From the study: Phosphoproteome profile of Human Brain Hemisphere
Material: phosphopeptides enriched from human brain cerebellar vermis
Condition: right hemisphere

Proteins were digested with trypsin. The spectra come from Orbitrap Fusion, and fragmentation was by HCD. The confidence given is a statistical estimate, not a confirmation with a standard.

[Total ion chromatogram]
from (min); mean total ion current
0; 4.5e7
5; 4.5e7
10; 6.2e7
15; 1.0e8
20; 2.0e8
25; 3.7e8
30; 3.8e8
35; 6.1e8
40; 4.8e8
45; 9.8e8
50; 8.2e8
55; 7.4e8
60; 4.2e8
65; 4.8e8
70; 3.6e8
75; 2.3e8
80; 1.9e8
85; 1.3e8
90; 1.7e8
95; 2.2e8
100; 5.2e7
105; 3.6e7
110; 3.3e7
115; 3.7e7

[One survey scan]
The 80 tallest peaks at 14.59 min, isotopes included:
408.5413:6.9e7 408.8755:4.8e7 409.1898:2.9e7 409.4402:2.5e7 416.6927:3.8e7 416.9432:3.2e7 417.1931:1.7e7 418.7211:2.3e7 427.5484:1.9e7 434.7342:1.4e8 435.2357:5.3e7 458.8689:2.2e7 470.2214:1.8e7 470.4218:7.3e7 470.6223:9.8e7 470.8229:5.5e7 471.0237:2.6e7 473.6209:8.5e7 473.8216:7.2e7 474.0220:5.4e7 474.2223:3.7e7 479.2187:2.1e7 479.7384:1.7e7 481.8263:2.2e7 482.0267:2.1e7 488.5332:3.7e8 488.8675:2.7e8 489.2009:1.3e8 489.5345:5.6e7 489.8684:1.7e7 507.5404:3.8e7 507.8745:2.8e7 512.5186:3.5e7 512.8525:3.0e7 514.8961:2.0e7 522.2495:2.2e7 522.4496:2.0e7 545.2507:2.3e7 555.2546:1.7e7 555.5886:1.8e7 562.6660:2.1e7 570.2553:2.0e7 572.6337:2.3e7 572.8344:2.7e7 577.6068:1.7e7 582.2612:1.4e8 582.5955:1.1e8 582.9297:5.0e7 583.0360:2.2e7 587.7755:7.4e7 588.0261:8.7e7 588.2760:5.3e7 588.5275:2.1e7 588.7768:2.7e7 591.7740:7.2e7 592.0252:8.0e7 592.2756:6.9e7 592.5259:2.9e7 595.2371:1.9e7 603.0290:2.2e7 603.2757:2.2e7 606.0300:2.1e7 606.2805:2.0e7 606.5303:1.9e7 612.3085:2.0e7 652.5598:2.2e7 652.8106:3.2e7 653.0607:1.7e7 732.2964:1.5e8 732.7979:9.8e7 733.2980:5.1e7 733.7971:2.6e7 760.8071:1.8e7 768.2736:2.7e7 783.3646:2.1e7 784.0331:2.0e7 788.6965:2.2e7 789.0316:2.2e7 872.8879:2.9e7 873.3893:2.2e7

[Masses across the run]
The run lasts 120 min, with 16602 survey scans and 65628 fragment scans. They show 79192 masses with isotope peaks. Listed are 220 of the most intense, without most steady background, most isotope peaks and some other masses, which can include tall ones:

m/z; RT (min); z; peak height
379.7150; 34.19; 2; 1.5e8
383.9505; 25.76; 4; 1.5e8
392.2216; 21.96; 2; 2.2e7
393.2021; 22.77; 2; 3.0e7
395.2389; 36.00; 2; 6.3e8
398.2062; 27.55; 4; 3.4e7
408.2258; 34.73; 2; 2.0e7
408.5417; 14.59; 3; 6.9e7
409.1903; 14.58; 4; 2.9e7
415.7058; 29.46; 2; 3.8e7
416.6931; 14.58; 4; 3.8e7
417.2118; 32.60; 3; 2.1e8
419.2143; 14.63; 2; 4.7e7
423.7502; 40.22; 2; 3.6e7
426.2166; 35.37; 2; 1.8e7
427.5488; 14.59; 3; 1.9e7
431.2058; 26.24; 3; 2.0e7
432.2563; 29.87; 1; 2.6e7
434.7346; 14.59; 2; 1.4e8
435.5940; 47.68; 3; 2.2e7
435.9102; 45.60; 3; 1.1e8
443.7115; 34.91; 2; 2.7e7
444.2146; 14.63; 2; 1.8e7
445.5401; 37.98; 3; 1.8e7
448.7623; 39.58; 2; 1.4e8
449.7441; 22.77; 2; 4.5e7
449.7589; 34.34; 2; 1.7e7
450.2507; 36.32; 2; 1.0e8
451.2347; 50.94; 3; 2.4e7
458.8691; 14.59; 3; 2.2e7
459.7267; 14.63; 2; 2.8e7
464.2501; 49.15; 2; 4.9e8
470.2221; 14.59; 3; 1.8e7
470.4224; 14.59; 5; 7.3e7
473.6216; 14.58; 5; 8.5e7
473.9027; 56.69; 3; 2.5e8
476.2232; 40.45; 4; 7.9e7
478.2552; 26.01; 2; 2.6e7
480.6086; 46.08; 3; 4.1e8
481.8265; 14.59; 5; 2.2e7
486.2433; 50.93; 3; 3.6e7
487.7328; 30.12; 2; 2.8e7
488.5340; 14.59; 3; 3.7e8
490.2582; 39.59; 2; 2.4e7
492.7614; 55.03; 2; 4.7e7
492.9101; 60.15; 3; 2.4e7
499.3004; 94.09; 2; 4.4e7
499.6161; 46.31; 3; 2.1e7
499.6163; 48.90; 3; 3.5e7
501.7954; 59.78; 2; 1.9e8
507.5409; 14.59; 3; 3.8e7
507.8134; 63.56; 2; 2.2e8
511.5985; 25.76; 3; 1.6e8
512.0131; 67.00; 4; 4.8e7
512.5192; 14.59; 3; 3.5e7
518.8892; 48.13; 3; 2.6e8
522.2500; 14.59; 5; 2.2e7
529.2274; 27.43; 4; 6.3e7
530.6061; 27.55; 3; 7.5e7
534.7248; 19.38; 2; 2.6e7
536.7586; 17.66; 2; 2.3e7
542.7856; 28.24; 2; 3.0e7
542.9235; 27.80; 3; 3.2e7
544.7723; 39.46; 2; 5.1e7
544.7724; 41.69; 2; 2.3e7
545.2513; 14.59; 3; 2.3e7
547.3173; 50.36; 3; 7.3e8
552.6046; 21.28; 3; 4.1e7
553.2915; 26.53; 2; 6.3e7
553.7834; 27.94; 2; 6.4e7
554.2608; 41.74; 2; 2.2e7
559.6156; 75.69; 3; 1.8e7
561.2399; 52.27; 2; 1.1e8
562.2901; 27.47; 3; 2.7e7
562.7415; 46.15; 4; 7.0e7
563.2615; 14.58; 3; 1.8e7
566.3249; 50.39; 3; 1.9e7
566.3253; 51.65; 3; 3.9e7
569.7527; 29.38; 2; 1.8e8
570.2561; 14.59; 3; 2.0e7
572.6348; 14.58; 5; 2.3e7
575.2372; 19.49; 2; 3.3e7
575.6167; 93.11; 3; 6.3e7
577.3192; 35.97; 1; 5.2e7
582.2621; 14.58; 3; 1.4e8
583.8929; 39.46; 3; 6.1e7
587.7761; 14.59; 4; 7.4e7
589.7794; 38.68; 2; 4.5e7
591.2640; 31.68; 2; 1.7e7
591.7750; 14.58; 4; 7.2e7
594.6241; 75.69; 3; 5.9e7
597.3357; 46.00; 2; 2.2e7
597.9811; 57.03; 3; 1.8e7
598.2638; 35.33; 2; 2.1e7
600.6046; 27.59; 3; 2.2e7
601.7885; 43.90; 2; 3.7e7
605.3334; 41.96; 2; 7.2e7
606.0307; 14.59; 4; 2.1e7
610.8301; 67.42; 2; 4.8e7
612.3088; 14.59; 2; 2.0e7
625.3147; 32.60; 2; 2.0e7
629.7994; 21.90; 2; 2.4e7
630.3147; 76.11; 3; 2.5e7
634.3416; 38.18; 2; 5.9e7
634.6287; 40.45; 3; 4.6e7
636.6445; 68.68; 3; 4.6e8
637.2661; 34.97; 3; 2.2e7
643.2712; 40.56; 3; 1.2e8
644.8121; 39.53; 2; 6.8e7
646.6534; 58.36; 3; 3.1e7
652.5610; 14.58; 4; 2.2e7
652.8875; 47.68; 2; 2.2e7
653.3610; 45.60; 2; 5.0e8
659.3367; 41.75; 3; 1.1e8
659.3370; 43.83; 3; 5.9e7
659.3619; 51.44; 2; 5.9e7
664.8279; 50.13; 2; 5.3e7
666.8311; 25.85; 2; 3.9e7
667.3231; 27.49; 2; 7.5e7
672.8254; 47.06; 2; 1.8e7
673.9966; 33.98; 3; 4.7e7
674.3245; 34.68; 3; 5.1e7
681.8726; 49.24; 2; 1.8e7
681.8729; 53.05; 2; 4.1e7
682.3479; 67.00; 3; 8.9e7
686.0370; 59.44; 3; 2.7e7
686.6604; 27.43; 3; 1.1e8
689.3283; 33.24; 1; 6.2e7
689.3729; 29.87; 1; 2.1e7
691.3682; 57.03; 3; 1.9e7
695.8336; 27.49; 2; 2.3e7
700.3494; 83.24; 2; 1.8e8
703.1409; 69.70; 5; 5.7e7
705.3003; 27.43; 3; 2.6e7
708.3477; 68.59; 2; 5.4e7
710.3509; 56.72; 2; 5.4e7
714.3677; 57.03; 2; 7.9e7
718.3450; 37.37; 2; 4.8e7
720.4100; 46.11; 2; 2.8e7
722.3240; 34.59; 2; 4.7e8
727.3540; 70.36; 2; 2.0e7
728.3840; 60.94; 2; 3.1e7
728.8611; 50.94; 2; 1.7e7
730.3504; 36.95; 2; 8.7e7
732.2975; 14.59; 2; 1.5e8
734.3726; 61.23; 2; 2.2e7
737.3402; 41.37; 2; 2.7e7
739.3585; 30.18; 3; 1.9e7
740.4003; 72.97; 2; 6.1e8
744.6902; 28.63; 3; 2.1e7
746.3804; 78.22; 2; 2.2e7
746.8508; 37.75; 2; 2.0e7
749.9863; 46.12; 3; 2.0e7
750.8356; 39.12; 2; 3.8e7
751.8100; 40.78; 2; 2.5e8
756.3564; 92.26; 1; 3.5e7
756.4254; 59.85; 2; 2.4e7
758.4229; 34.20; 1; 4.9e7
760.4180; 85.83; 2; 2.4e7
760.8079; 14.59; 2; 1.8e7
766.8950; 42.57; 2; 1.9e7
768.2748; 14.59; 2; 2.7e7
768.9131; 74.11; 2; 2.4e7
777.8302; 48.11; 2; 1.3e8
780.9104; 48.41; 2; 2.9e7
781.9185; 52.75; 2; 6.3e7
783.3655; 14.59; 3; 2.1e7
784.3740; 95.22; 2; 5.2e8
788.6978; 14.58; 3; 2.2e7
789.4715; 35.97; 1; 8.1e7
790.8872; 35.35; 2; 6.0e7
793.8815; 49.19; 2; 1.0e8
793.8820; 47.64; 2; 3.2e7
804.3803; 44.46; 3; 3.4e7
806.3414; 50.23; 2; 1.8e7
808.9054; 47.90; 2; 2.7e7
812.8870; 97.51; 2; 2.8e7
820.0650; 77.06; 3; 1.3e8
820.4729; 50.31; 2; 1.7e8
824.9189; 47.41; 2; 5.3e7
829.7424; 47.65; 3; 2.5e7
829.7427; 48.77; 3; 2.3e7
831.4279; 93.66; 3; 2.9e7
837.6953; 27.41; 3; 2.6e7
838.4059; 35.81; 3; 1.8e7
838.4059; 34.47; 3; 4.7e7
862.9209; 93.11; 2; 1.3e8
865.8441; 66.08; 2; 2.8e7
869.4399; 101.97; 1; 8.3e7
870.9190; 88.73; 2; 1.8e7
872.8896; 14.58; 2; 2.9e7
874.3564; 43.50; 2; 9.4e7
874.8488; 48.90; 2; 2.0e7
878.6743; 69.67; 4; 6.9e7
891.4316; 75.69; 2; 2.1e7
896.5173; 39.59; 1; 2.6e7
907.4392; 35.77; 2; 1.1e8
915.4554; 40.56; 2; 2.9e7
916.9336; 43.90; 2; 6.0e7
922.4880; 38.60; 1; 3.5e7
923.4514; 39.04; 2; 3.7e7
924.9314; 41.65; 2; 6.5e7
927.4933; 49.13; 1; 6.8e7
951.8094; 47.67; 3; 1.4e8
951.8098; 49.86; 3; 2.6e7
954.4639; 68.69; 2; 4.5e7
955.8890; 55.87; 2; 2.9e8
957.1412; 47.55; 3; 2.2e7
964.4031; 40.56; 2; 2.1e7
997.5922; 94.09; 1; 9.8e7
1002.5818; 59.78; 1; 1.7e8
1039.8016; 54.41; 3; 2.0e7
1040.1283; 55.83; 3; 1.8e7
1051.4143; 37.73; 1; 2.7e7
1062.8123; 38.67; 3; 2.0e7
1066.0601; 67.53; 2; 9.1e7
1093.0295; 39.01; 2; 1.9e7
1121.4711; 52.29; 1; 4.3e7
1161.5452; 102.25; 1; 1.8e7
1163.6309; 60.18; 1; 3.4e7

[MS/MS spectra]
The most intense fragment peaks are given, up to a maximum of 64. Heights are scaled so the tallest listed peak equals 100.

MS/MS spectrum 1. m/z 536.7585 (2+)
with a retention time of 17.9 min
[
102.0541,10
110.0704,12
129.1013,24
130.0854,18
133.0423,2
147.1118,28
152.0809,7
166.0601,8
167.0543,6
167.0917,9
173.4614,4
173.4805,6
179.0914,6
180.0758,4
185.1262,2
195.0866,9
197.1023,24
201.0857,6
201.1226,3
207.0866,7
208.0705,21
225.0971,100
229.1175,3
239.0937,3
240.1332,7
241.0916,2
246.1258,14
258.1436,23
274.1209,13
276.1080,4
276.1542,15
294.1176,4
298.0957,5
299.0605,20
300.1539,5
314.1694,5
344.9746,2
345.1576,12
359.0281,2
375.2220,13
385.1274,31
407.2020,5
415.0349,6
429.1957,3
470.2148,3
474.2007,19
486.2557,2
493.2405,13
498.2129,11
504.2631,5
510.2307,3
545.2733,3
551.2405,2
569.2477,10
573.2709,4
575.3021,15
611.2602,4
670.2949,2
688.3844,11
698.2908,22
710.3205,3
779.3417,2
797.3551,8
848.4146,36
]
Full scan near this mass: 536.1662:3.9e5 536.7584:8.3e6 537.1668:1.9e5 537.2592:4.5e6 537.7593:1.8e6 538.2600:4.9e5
Peaks accounted for: 147.1118 [y1], 276.1542 [y2], 375.2220 [y3], 504.2631 [y4], 575.3021 [y5], 688.3844 [y6], 848.4146 [y7], 493.2405 [y8^2], 225.0971 [b2], 385.1274 [b3], 498.2129 [b4], 569.2477 [b5], 698.2908 [b6], 797.3551 [b7], 129.1013 [y1-18], 130.0854 [y1-17], 258.1436 [y2-18], 486.2557 [y4-18], 207.0866 [b2-18], 551.2405 [b5-18], 779.3417 [b7-18], 197.1023 [a2], 470.2148 [a4], 670.2949 [a6], 185.1262 [internal IA], 201.0857 [internal AE], 201.1226 [internal EV-28], 229.1175 [internal EV], 246.1258 [internal C(+57.02)I-28], 274.1209 [internal C(+57.02)I], 298.0957 [internal HC(+57.02)], 300.1539 [internal AEV], 314.1694 [internal IAE], 345.1576 [internal C(+57.02)IA], 429.1957 [internal AEVE], 474.2007 [internal C(+57.02)IAE], 102.0541 [Imm-E], 110.0704 [Imm-H], 133.0423 [Imm-C(cam)]
Top hit: SHC(+57.02)IAEVEK
Assignment confidence: almost certain

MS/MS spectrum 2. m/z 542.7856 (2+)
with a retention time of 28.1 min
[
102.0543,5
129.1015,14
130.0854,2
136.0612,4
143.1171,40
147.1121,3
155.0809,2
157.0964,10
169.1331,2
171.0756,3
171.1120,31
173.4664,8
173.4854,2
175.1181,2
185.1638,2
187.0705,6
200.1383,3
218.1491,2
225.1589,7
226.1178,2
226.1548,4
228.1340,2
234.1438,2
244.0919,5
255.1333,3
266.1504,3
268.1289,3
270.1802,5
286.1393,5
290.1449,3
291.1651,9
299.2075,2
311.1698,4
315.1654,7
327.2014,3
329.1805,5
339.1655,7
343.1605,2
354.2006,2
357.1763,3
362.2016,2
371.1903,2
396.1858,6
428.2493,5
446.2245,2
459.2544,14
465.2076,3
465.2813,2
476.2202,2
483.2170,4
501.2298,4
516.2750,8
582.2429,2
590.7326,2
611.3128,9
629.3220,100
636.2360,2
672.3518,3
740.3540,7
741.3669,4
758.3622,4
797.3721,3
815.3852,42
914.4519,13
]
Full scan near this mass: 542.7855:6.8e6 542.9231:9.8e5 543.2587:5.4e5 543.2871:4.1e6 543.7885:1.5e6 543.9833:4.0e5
Peaks accounted for: 147.1121 [y1], 234.1438 [y2], 291.1651 [y3], 362.2016 [y4], 459.2544 [y5], 516.2750 [y6], 629.3220 [y7], 315.1654 [y7^2], 758.3622 [y8], 815.3852 [y9], 914.4519 [y10], 171.1120 [b2], 270.1802 [b3], 327.2014 [b4], 129.1015 [y1-18], 130.0854 [y1-17], 611.3128 [y7-18], 740.3540 [y8-18], 797.3721 [y9-18], 143.1171 [a2], 299.2075 [a4], 155.0809 [internal GP], 157.0964 [internal VG], 171.0756 [internal P(+15.99)G], 187.0705 [internal GE], 226.1178 [internal GPA], 268.1289 [internal P(+15.99)GP], 286.1393 [internal VGE], 339.1655 [internal P(+15.99)GPA], 396.1858 [internal P(+15.99)GPAG], 483.2170 [internal P(+15.99)GPAGS], 102.0543 [Imm-E]
Top hit: GLVGEP(+15.99)GPAGSK
Assignment confidence: highly likely

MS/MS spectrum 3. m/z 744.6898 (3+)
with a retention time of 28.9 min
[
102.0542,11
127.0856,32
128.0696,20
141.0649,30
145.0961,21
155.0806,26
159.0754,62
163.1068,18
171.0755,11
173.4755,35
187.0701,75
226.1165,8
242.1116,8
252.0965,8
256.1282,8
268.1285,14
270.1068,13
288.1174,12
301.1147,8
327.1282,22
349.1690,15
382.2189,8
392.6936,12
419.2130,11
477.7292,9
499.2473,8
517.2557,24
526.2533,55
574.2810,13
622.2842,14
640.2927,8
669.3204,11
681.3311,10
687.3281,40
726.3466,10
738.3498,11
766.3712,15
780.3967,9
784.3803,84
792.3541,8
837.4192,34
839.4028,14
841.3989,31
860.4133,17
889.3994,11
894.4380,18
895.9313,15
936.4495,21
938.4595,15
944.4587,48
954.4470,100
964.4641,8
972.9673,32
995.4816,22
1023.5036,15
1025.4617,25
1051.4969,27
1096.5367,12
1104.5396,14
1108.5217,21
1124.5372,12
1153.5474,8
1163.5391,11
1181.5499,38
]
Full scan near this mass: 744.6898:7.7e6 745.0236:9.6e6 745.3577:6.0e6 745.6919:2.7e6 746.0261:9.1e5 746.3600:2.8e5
Peaks accounted for: 780.3967 [y8], 1108.5217 [y11], 1025.4617 [b9], 1124.5372 [b10], 766.3712 [y15-18^2], 1096.5367 [a10], 102.0542 [Imm-E]
Top hit: GYPTYTNVEVVNDGAESAAFK
Assignment confidence: about even

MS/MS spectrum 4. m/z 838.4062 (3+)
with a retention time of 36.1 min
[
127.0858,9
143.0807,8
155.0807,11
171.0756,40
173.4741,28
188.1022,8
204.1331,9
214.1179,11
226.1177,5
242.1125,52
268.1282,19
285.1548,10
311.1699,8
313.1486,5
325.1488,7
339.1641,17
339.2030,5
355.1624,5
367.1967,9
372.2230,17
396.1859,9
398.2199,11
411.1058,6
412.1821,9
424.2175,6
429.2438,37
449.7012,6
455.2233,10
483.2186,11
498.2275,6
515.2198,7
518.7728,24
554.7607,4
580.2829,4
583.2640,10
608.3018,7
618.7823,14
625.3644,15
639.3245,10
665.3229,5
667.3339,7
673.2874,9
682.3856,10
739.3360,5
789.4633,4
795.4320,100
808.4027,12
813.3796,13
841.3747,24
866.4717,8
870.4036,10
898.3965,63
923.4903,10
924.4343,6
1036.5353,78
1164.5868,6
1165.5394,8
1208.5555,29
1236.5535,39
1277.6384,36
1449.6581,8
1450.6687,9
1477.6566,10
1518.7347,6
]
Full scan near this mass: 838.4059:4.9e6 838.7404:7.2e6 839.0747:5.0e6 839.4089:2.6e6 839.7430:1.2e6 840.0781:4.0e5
Peaks accounted for: 1277.6384 [y9], 639.3245 [y9^2], 898.3965 [b7], 449.7012 [b7^2], 554.7607 [b9^2], 1236.5535 [b10], 618.7823 [b10^2], 813.3796 [b13^2]
Top hit: TKC(+57.02)FEMTIPQFQNFYRQFK
Assignment confidence: less likely

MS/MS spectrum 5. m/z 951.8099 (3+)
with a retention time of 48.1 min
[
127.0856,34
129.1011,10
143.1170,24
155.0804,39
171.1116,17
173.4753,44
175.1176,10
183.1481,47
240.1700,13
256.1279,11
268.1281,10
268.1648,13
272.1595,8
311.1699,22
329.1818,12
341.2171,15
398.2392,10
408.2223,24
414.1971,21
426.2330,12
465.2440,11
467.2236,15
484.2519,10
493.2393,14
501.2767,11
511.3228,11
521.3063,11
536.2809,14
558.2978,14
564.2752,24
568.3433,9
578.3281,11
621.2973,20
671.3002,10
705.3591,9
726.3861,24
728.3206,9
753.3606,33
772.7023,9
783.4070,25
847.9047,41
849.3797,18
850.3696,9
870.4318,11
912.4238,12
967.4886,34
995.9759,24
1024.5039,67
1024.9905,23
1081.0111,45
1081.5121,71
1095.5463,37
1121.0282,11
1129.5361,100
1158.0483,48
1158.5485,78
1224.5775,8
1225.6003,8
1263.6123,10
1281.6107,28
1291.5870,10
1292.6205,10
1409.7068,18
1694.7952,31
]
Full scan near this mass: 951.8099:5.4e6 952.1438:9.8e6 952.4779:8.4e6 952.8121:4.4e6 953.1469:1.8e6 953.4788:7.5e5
Peaks accounted for: 175.1176 [y1], 501.2767 [y5], 558.2978 [y6], 726.3861 [y8], 783.4070 [y9], 870.4318 [y10], 967.4886 [y11], 484.2519 [y11^2], 1024.5039 [y12], 1694.7952 [y19], 847.9047 [y19^2], 995.9759 [y23^2], 1081.0111 [y25^2], 1129.5361 [y26^2], 1158.0483 [y27^2], 171.1116 [b2], 272.1595 [b3], 329.1818 [b4], 426.2330 [b5], 1225.6003 [b29^2], 1121.0282 [y26-17^2], 311.1699 [b4-18], 408.2223 [b5-18], 521.3063 [b6-18], 578.3281 [b7-18], 143.1170 [a2], 398.2392 [a5], 127.0856 [internal GP-28], 155.0804 [internal GP], 256.1279 [internal TGP], 268.1281 [internal GPP(+15.99)], 268.1648 [internal GPI], 467.2236 [internal P(+15.99)GPAGA], 493.2393 [internal PP(+15.99)GPAG], 1081.5121 [y25^2 isotope], 1158.5485 [y27^2 isotope]
Top hit: GLTGPIGPP(+15.99)GPAGAPGDKGESGPSGPAGPTGAR
Assignment confidence: more likely than not

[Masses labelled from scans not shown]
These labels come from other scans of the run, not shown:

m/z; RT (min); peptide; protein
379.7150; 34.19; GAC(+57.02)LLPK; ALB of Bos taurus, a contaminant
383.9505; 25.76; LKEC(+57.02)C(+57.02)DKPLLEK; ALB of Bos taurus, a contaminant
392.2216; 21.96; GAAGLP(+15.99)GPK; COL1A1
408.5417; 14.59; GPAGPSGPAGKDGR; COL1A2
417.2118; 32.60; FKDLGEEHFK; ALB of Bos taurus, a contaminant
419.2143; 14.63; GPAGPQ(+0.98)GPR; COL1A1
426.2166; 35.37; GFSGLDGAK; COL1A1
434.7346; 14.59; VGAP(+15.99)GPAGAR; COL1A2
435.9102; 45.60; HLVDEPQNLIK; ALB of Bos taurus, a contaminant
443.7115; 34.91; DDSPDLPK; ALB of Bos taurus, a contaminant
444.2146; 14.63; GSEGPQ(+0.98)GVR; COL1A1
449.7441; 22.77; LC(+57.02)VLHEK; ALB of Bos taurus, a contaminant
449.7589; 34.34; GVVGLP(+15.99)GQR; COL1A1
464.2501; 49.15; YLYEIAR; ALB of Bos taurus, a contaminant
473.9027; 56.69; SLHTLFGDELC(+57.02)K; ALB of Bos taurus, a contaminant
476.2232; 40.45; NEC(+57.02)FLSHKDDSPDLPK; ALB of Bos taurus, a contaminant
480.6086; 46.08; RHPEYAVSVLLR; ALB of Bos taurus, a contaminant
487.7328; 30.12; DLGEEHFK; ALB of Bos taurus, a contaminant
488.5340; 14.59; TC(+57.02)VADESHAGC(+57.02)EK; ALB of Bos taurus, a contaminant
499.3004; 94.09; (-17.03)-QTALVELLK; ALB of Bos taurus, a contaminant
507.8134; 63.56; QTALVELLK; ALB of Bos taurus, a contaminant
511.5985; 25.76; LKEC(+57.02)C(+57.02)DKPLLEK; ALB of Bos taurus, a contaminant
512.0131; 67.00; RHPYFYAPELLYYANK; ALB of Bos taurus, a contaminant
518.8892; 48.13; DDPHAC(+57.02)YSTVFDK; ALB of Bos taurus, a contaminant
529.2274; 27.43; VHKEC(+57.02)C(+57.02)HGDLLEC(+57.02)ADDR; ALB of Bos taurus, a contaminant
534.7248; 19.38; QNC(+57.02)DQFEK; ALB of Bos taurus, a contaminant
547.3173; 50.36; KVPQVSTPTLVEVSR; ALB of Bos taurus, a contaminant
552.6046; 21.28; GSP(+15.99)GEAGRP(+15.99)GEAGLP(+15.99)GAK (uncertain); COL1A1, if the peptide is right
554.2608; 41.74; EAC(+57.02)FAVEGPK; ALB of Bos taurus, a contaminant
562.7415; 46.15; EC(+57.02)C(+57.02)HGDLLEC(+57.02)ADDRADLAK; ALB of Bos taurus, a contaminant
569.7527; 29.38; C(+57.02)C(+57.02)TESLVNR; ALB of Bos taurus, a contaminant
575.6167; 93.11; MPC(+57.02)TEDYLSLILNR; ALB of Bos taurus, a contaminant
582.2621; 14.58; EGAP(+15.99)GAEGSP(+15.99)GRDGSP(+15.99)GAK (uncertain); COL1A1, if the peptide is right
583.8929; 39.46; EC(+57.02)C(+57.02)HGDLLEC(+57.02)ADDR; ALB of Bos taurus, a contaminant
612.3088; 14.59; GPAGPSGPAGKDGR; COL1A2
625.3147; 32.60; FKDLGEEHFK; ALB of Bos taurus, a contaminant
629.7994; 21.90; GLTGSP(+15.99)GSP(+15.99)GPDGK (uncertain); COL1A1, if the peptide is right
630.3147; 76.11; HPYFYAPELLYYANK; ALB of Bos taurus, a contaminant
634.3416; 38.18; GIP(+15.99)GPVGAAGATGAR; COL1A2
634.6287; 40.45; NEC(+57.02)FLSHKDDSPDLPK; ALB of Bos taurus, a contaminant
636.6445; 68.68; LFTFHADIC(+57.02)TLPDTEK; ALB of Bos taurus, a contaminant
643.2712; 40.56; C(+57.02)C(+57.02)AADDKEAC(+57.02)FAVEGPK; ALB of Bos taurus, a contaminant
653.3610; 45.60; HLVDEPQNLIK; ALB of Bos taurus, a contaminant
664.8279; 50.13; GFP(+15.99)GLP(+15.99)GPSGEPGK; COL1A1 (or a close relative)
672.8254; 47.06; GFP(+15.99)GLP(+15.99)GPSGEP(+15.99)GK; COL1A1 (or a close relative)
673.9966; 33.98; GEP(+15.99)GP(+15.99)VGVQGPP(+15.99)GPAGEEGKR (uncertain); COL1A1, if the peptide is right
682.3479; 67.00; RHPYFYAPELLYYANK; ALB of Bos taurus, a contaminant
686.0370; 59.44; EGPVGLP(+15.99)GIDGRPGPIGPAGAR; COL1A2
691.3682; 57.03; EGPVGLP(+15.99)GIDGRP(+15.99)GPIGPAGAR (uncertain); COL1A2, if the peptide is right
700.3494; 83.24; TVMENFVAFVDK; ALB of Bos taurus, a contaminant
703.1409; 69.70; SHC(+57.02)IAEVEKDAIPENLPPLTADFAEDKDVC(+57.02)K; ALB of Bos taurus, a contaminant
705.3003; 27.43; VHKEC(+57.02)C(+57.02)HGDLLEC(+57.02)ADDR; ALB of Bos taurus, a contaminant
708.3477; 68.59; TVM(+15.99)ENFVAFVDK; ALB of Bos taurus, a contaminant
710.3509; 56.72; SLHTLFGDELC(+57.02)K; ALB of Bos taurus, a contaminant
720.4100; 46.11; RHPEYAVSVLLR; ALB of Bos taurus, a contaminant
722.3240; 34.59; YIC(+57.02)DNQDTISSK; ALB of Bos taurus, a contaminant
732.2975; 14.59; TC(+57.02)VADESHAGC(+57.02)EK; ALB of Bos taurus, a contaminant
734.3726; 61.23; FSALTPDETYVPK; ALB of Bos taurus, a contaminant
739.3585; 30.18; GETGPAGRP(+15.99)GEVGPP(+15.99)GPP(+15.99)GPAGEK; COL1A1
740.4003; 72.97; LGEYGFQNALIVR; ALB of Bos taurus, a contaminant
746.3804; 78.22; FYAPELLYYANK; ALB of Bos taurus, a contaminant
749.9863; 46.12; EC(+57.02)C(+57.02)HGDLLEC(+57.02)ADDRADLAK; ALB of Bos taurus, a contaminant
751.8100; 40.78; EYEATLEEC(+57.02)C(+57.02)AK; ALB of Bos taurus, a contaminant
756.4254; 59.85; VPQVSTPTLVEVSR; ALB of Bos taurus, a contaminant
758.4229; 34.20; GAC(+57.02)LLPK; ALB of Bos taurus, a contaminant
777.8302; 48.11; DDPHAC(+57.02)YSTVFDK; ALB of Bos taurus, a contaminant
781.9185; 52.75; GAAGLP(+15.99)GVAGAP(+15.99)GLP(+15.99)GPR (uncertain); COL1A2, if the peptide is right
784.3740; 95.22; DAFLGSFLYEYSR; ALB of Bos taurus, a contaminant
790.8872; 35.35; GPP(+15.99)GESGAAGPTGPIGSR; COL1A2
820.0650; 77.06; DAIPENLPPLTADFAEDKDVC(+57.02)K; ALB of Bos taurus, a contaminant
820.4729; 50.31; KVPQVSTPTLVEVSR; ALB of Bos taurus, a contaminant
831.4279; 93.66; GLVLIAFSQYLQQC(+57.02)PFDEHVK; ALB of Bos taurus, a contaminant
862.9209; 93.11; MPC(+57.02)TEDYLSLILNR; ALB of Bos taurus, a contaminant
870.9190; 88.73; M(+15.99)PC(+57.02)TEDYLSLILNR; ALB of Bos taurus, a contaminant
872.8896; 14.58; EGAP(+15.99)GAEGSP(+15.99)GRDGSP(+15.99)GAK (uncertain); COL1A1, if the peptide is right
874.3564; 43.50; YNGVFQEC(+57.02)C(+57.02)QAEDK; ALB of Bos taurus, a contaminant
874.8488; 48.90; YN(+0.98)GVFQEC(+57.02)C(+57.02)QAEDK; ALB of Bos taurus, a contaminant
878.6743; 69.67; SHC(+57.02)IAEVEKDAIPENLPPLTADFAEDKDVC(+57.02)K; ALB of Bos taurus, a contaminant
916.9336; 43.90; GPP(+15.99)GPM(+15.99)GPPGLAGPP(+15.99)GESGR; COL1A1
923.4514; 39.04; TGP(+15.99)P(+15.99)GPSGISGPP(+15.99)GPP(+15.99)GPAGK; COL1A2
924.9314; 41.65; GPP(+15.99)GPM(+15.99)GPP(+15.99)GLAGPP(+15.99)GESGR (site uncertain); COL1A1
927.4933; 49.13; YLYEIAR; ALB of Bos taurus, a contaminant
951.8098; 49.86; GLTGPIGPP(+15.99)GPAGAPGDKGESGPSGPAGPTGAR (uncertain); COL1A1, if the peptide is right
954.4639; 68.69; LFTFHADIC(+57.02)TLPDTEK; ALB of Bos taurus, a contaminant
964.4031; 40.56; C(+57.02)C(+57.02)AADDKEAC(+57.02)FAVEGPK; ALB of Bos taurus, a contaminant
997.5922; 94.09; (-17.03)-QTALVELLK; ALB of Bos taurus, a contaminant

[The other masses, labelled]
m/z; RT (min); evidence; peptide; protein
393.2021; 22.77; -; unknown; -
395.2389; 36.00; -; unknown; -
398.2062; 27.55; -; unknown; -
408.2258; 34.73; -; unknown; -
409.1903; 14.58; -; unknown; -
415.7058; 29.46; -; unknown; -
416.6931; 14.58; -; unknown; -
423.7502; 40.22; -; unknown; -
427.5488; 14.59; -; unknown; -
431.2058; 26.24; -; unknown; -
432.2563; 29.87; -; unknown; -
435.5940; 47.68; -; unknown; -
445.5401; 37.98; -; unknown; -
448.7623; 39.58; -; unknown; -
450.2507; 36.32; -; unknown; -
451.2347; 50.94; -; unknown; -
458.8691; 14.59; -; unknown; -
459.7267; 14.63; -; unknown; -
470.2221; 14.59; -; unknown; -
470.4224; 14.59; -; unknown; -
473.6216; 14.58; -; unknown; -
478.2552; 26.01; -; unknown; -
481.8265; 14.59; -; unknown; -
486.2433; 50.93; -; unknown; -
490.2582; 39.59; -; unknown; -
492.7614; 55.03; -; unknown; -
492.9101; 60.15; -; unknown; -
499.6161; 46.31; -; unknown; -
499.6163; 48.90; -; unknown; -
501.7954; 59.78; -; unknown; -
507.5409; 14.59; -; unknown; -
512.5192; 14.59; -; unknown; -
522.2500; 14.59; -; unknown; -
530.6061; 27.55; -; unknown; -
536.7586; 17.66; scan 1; SHC(+57.02)IAEVEK; ALB of Bos taurus, a contaminant
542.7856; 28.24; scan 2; GLVGEP(+15.99)GPAGSK; COL1A2
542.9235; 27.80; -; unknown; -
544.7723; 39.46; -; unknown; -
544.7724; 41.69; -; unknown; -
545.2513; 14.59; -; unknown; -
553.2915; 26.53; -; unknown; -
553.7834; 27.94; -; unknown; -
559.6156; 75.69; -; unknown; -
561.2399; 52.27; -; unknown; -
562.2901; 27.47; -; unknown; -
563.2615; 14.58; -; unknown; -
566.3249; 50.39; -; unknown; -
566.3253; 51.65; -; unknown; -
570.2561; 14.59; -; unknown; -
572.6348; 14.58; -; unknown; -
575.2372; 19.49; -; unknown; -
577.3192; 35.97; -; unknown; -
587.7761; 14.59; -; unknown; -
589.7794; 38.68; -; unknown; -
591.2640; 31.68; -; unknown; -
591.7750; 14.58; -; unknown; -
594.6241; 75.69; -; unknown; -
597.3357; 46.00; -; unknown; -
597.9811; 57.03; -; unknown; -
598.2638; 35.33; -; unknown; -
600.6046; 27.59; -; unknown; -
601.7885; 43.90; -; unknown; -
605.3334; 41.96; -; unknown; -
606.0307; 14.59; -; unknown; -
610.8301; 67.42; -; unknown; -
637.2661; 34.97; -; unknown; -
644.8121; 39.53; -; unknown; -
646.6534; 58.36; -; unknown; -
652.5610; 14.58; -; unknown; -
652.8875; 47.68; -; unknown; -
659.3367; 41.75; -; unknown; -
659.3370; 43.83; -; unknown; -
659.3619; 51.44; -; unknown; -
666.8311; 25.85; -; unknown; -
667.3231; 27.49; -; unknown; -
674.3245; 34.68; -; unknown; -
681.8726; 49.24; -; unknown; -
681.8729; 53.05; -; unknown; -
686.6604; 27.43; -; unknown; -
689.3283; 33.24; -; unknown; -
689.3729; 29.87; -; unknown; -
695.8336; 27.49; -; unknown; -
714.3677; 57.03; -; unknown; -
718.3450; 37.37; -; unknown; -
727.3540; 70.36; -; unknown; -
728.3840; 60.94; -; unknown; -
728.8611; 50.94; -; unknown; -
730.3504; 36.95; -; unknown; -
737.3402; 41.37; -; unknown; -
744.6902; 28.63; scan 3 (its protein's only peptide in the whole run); GYPTYTNVEVVNDGAESAAFK (uncertain); VILL, if the peptide is right (rests on one peptide)
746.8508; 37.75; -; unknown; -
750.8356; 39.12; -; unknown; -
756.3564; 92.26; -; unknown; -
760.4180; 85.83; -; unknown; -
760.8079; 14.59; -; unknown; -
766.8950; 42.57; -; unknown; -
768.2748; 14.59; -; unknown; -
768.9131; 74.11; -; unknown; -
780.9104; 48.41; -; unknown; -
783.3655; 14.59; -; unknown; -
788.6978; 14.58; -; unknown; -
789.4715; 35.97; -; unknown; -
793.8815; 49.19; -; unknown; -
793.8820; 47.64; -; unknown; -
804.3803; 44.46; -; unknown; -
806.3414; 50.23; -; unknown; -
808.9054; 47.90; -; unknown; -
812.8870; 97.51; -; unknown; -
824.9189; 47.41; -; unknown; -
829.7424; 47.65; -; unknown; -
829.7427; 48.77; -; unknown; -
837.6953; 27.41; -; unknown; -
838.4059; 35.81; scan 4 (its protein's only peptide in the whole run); TKC(+57.02)FEMTIPQFQNFYRQFK (only a guess); COMMD6, if the peptide is right (rests on one peptide)
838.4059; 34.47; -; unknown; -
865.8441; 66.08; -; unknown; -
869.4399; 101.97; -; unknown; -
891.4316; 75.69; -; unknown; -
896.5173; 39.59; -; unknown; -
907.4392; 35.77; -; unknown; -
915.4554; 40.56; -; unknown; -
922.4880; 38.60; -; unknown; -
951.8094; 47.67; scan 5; GLTGPIGPP(+15.99)GPAGAPGDKGESGPSGPAGPTGAR (uncertain); COL1A1, if the peptide is right
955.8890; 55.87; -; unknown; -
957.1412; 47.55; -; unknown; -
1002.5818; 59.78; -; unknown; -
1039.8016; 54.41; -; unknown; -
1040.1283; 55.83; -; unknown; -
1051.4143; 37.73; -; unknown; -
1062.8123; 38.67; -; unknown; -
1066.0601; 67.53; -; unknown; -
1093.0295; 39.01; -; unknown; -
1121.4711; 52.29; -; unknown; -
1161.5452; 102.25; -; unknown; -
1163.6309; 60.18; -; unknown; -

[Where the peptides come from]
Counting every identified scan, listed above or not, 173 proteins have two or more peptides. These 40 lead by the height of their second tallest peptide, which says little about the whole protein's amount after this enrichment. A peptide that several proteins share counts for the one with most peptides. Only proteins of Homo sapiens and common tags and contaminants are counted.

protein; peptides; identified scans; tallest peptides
Albumin (ALB, P02769, Bos taurus), a common contaminant; 125; 541; 9.0e8 7.3e8 6.1e8
Collagen alpha-1(I) chain (COL1A1, P02452); 29; 80; 1.4e8 1.4e8 6.5e7
Collagen alpha-2(I) chain (COL1A2, P08123); 14; 34; 1.4e8 6.9e7 6.3e7
Tubulin alpha-1B chain (TUBA1B, P68363) (or a close relative); 31; 67; 1.5e7 1.3e7 8.3e6
Actin, cytoplasmic 2 (ACTG1, P63261); 22; 37; 1.6e7 1.3e7 7.9e6
Myelin proteolipid protein (PLP1, P60201); 5; 9; 1.7e7 1.3e7 1.3e7
Myelin basic protein (MBP, P02686); 7; 17; 1.4e7 1.2e7 8.5e6
Hemoglobin subunit beta (HBB, P68871); 16; 23; 1.5e7 1.0e7 9.5e6
Hemoglobin subunit alpha (HBA1, P69905); 6; 15; 1.1e7 8.8e6 5.9e6
Tubulin beta-4A chain (TUBB4A, P04350); 38; 67; 7.3e6 6.8e6 4.7e6
Glyceraldehyde-3-phosphate dehydrogenase (GAPDH, P04406); 18; 22; 6.9e6 6.2e6 5.0e6
Glial fibrillary acidic protein (GFAP, P14136); 43; 59; 6.9e6 5.9e6 4.3e6
Creatine kinase B-type (CKB, P12277); 18; 28; 5.4e6 5.4e6 3.1e6
Neurofilament medium polypeptide (NEFM, P07197); 13; 14; 1.1e7 5.3e6 8.7e5
Fructose-bisphosphate aldolase C (ALDOC, P09972); 21; 28; 4.3e6 3.5e6 2.7e6
Dihydropyrimidinase-related protein 2 (DPYSL2, Q16555); 22; 26; 3.3e6 3.2e6 2.7e6
Sodium/potassium-transporting ATPase subunit alpha-3 (ATP1A3, P13637); 21; 27; 3.6e6 3.0e6 2.4e6
Trypsin (P00761, Sus scrofa), a common contaminant; 4; 5; 1.8e7 3.0e6 2.6e6
Albumin (ALB, P02768); 33; 41; 2.9e6 2.8e6 2.5e6
Alpha-enolase (ENO1, P06733); 19; 23; 2.8e6 2.5e6 2.3e6
14-3-3 protein gamma (YWHAG, P61981); 4; 7; 1.3e7 2.2e6 4.3e5
Triosephosphate isomerase (TPI1, P60174); 18; 21; 2.0e6 2.0e6 1.5e6
Gamma-enolase (ENO2, P09104); 12; 15; 5.5e6 2.0e6 1.9e6
Pyruvate kinase PKM (PKM, P14618); 22; 23; 2.3e6 1.9e6 1.4e6
Malate dehydrogenase, cytoplasmic (MDH1, P40925); 8; 8; 2.1e6 1.8e6 1.2e6
Histone H2B type 1-D (H2BC5, P58876) (or a close relative); 2; 2; 2.9e6 1.8e6
L-lactate dehydrogenase B chain (LDHB, P07195); 7; 8; 3.5e6 1.7e6 1.6e6
Heat shock cognate 71 kDa protein (HSPA8, P11142); 15; 19; 5.2e6 1.6e6 1.5e6
14-3-3 protein epsilon (YWHAE, P62258); 5; 5; 2.8e6 1.4e6 1.3e6
Heat shock protein HSP 90-alpha (HSP90AA1, P07900); 11; 13; 3.0e6 1.3e6 8.4e5
ATP synthase F(1) complex subunit alpha, mitochondrial (ATP5F1A, P25705); 8; 9; 1.5e6 1.3e6 8.4e5
2',3'-cyclic-nucleotide 3'-phosphodiesterase (CNP, P09543); 18; 19; 1.3e6 1.2e6 1.0e6
Syntaxin-binding protein 1 (STXBP1, P61764); 17; 19; 1.4e6 1.2e6 1.0e6
Phosphoglycerate kinase 1 (PGK1, P00558); 12; 13; 7.3e6 1.2e6 8.8e5
Tubulin beta chain (TUBB, P07437); 5; 7; 1.2e6 1.2e6 8.0e5
Complement C3 (C3, Q2UVX4, Bos taurus), a common contaminant; 2; 2; 1.3e6 1.2e6
Syntaxin-1B (STX1B, P61266); 15; 16; 2.7e6 1.1e6 9.8e5
Fructose-bisphosphate aldolase A (ALDOA, P04075); 13; 15; 1.7e6 1.1e6 9.2e5
Creatine kinase U-type, mitochondrial (CKMT1A, P12532); 9; 11; 1.1e6 1.1e6 8.9e5
Guanine nucleotide-binding protein G(o) subunit alpha (GNAO1, P09471); 8; 9; 2.6e6 1.1e6 8.2e5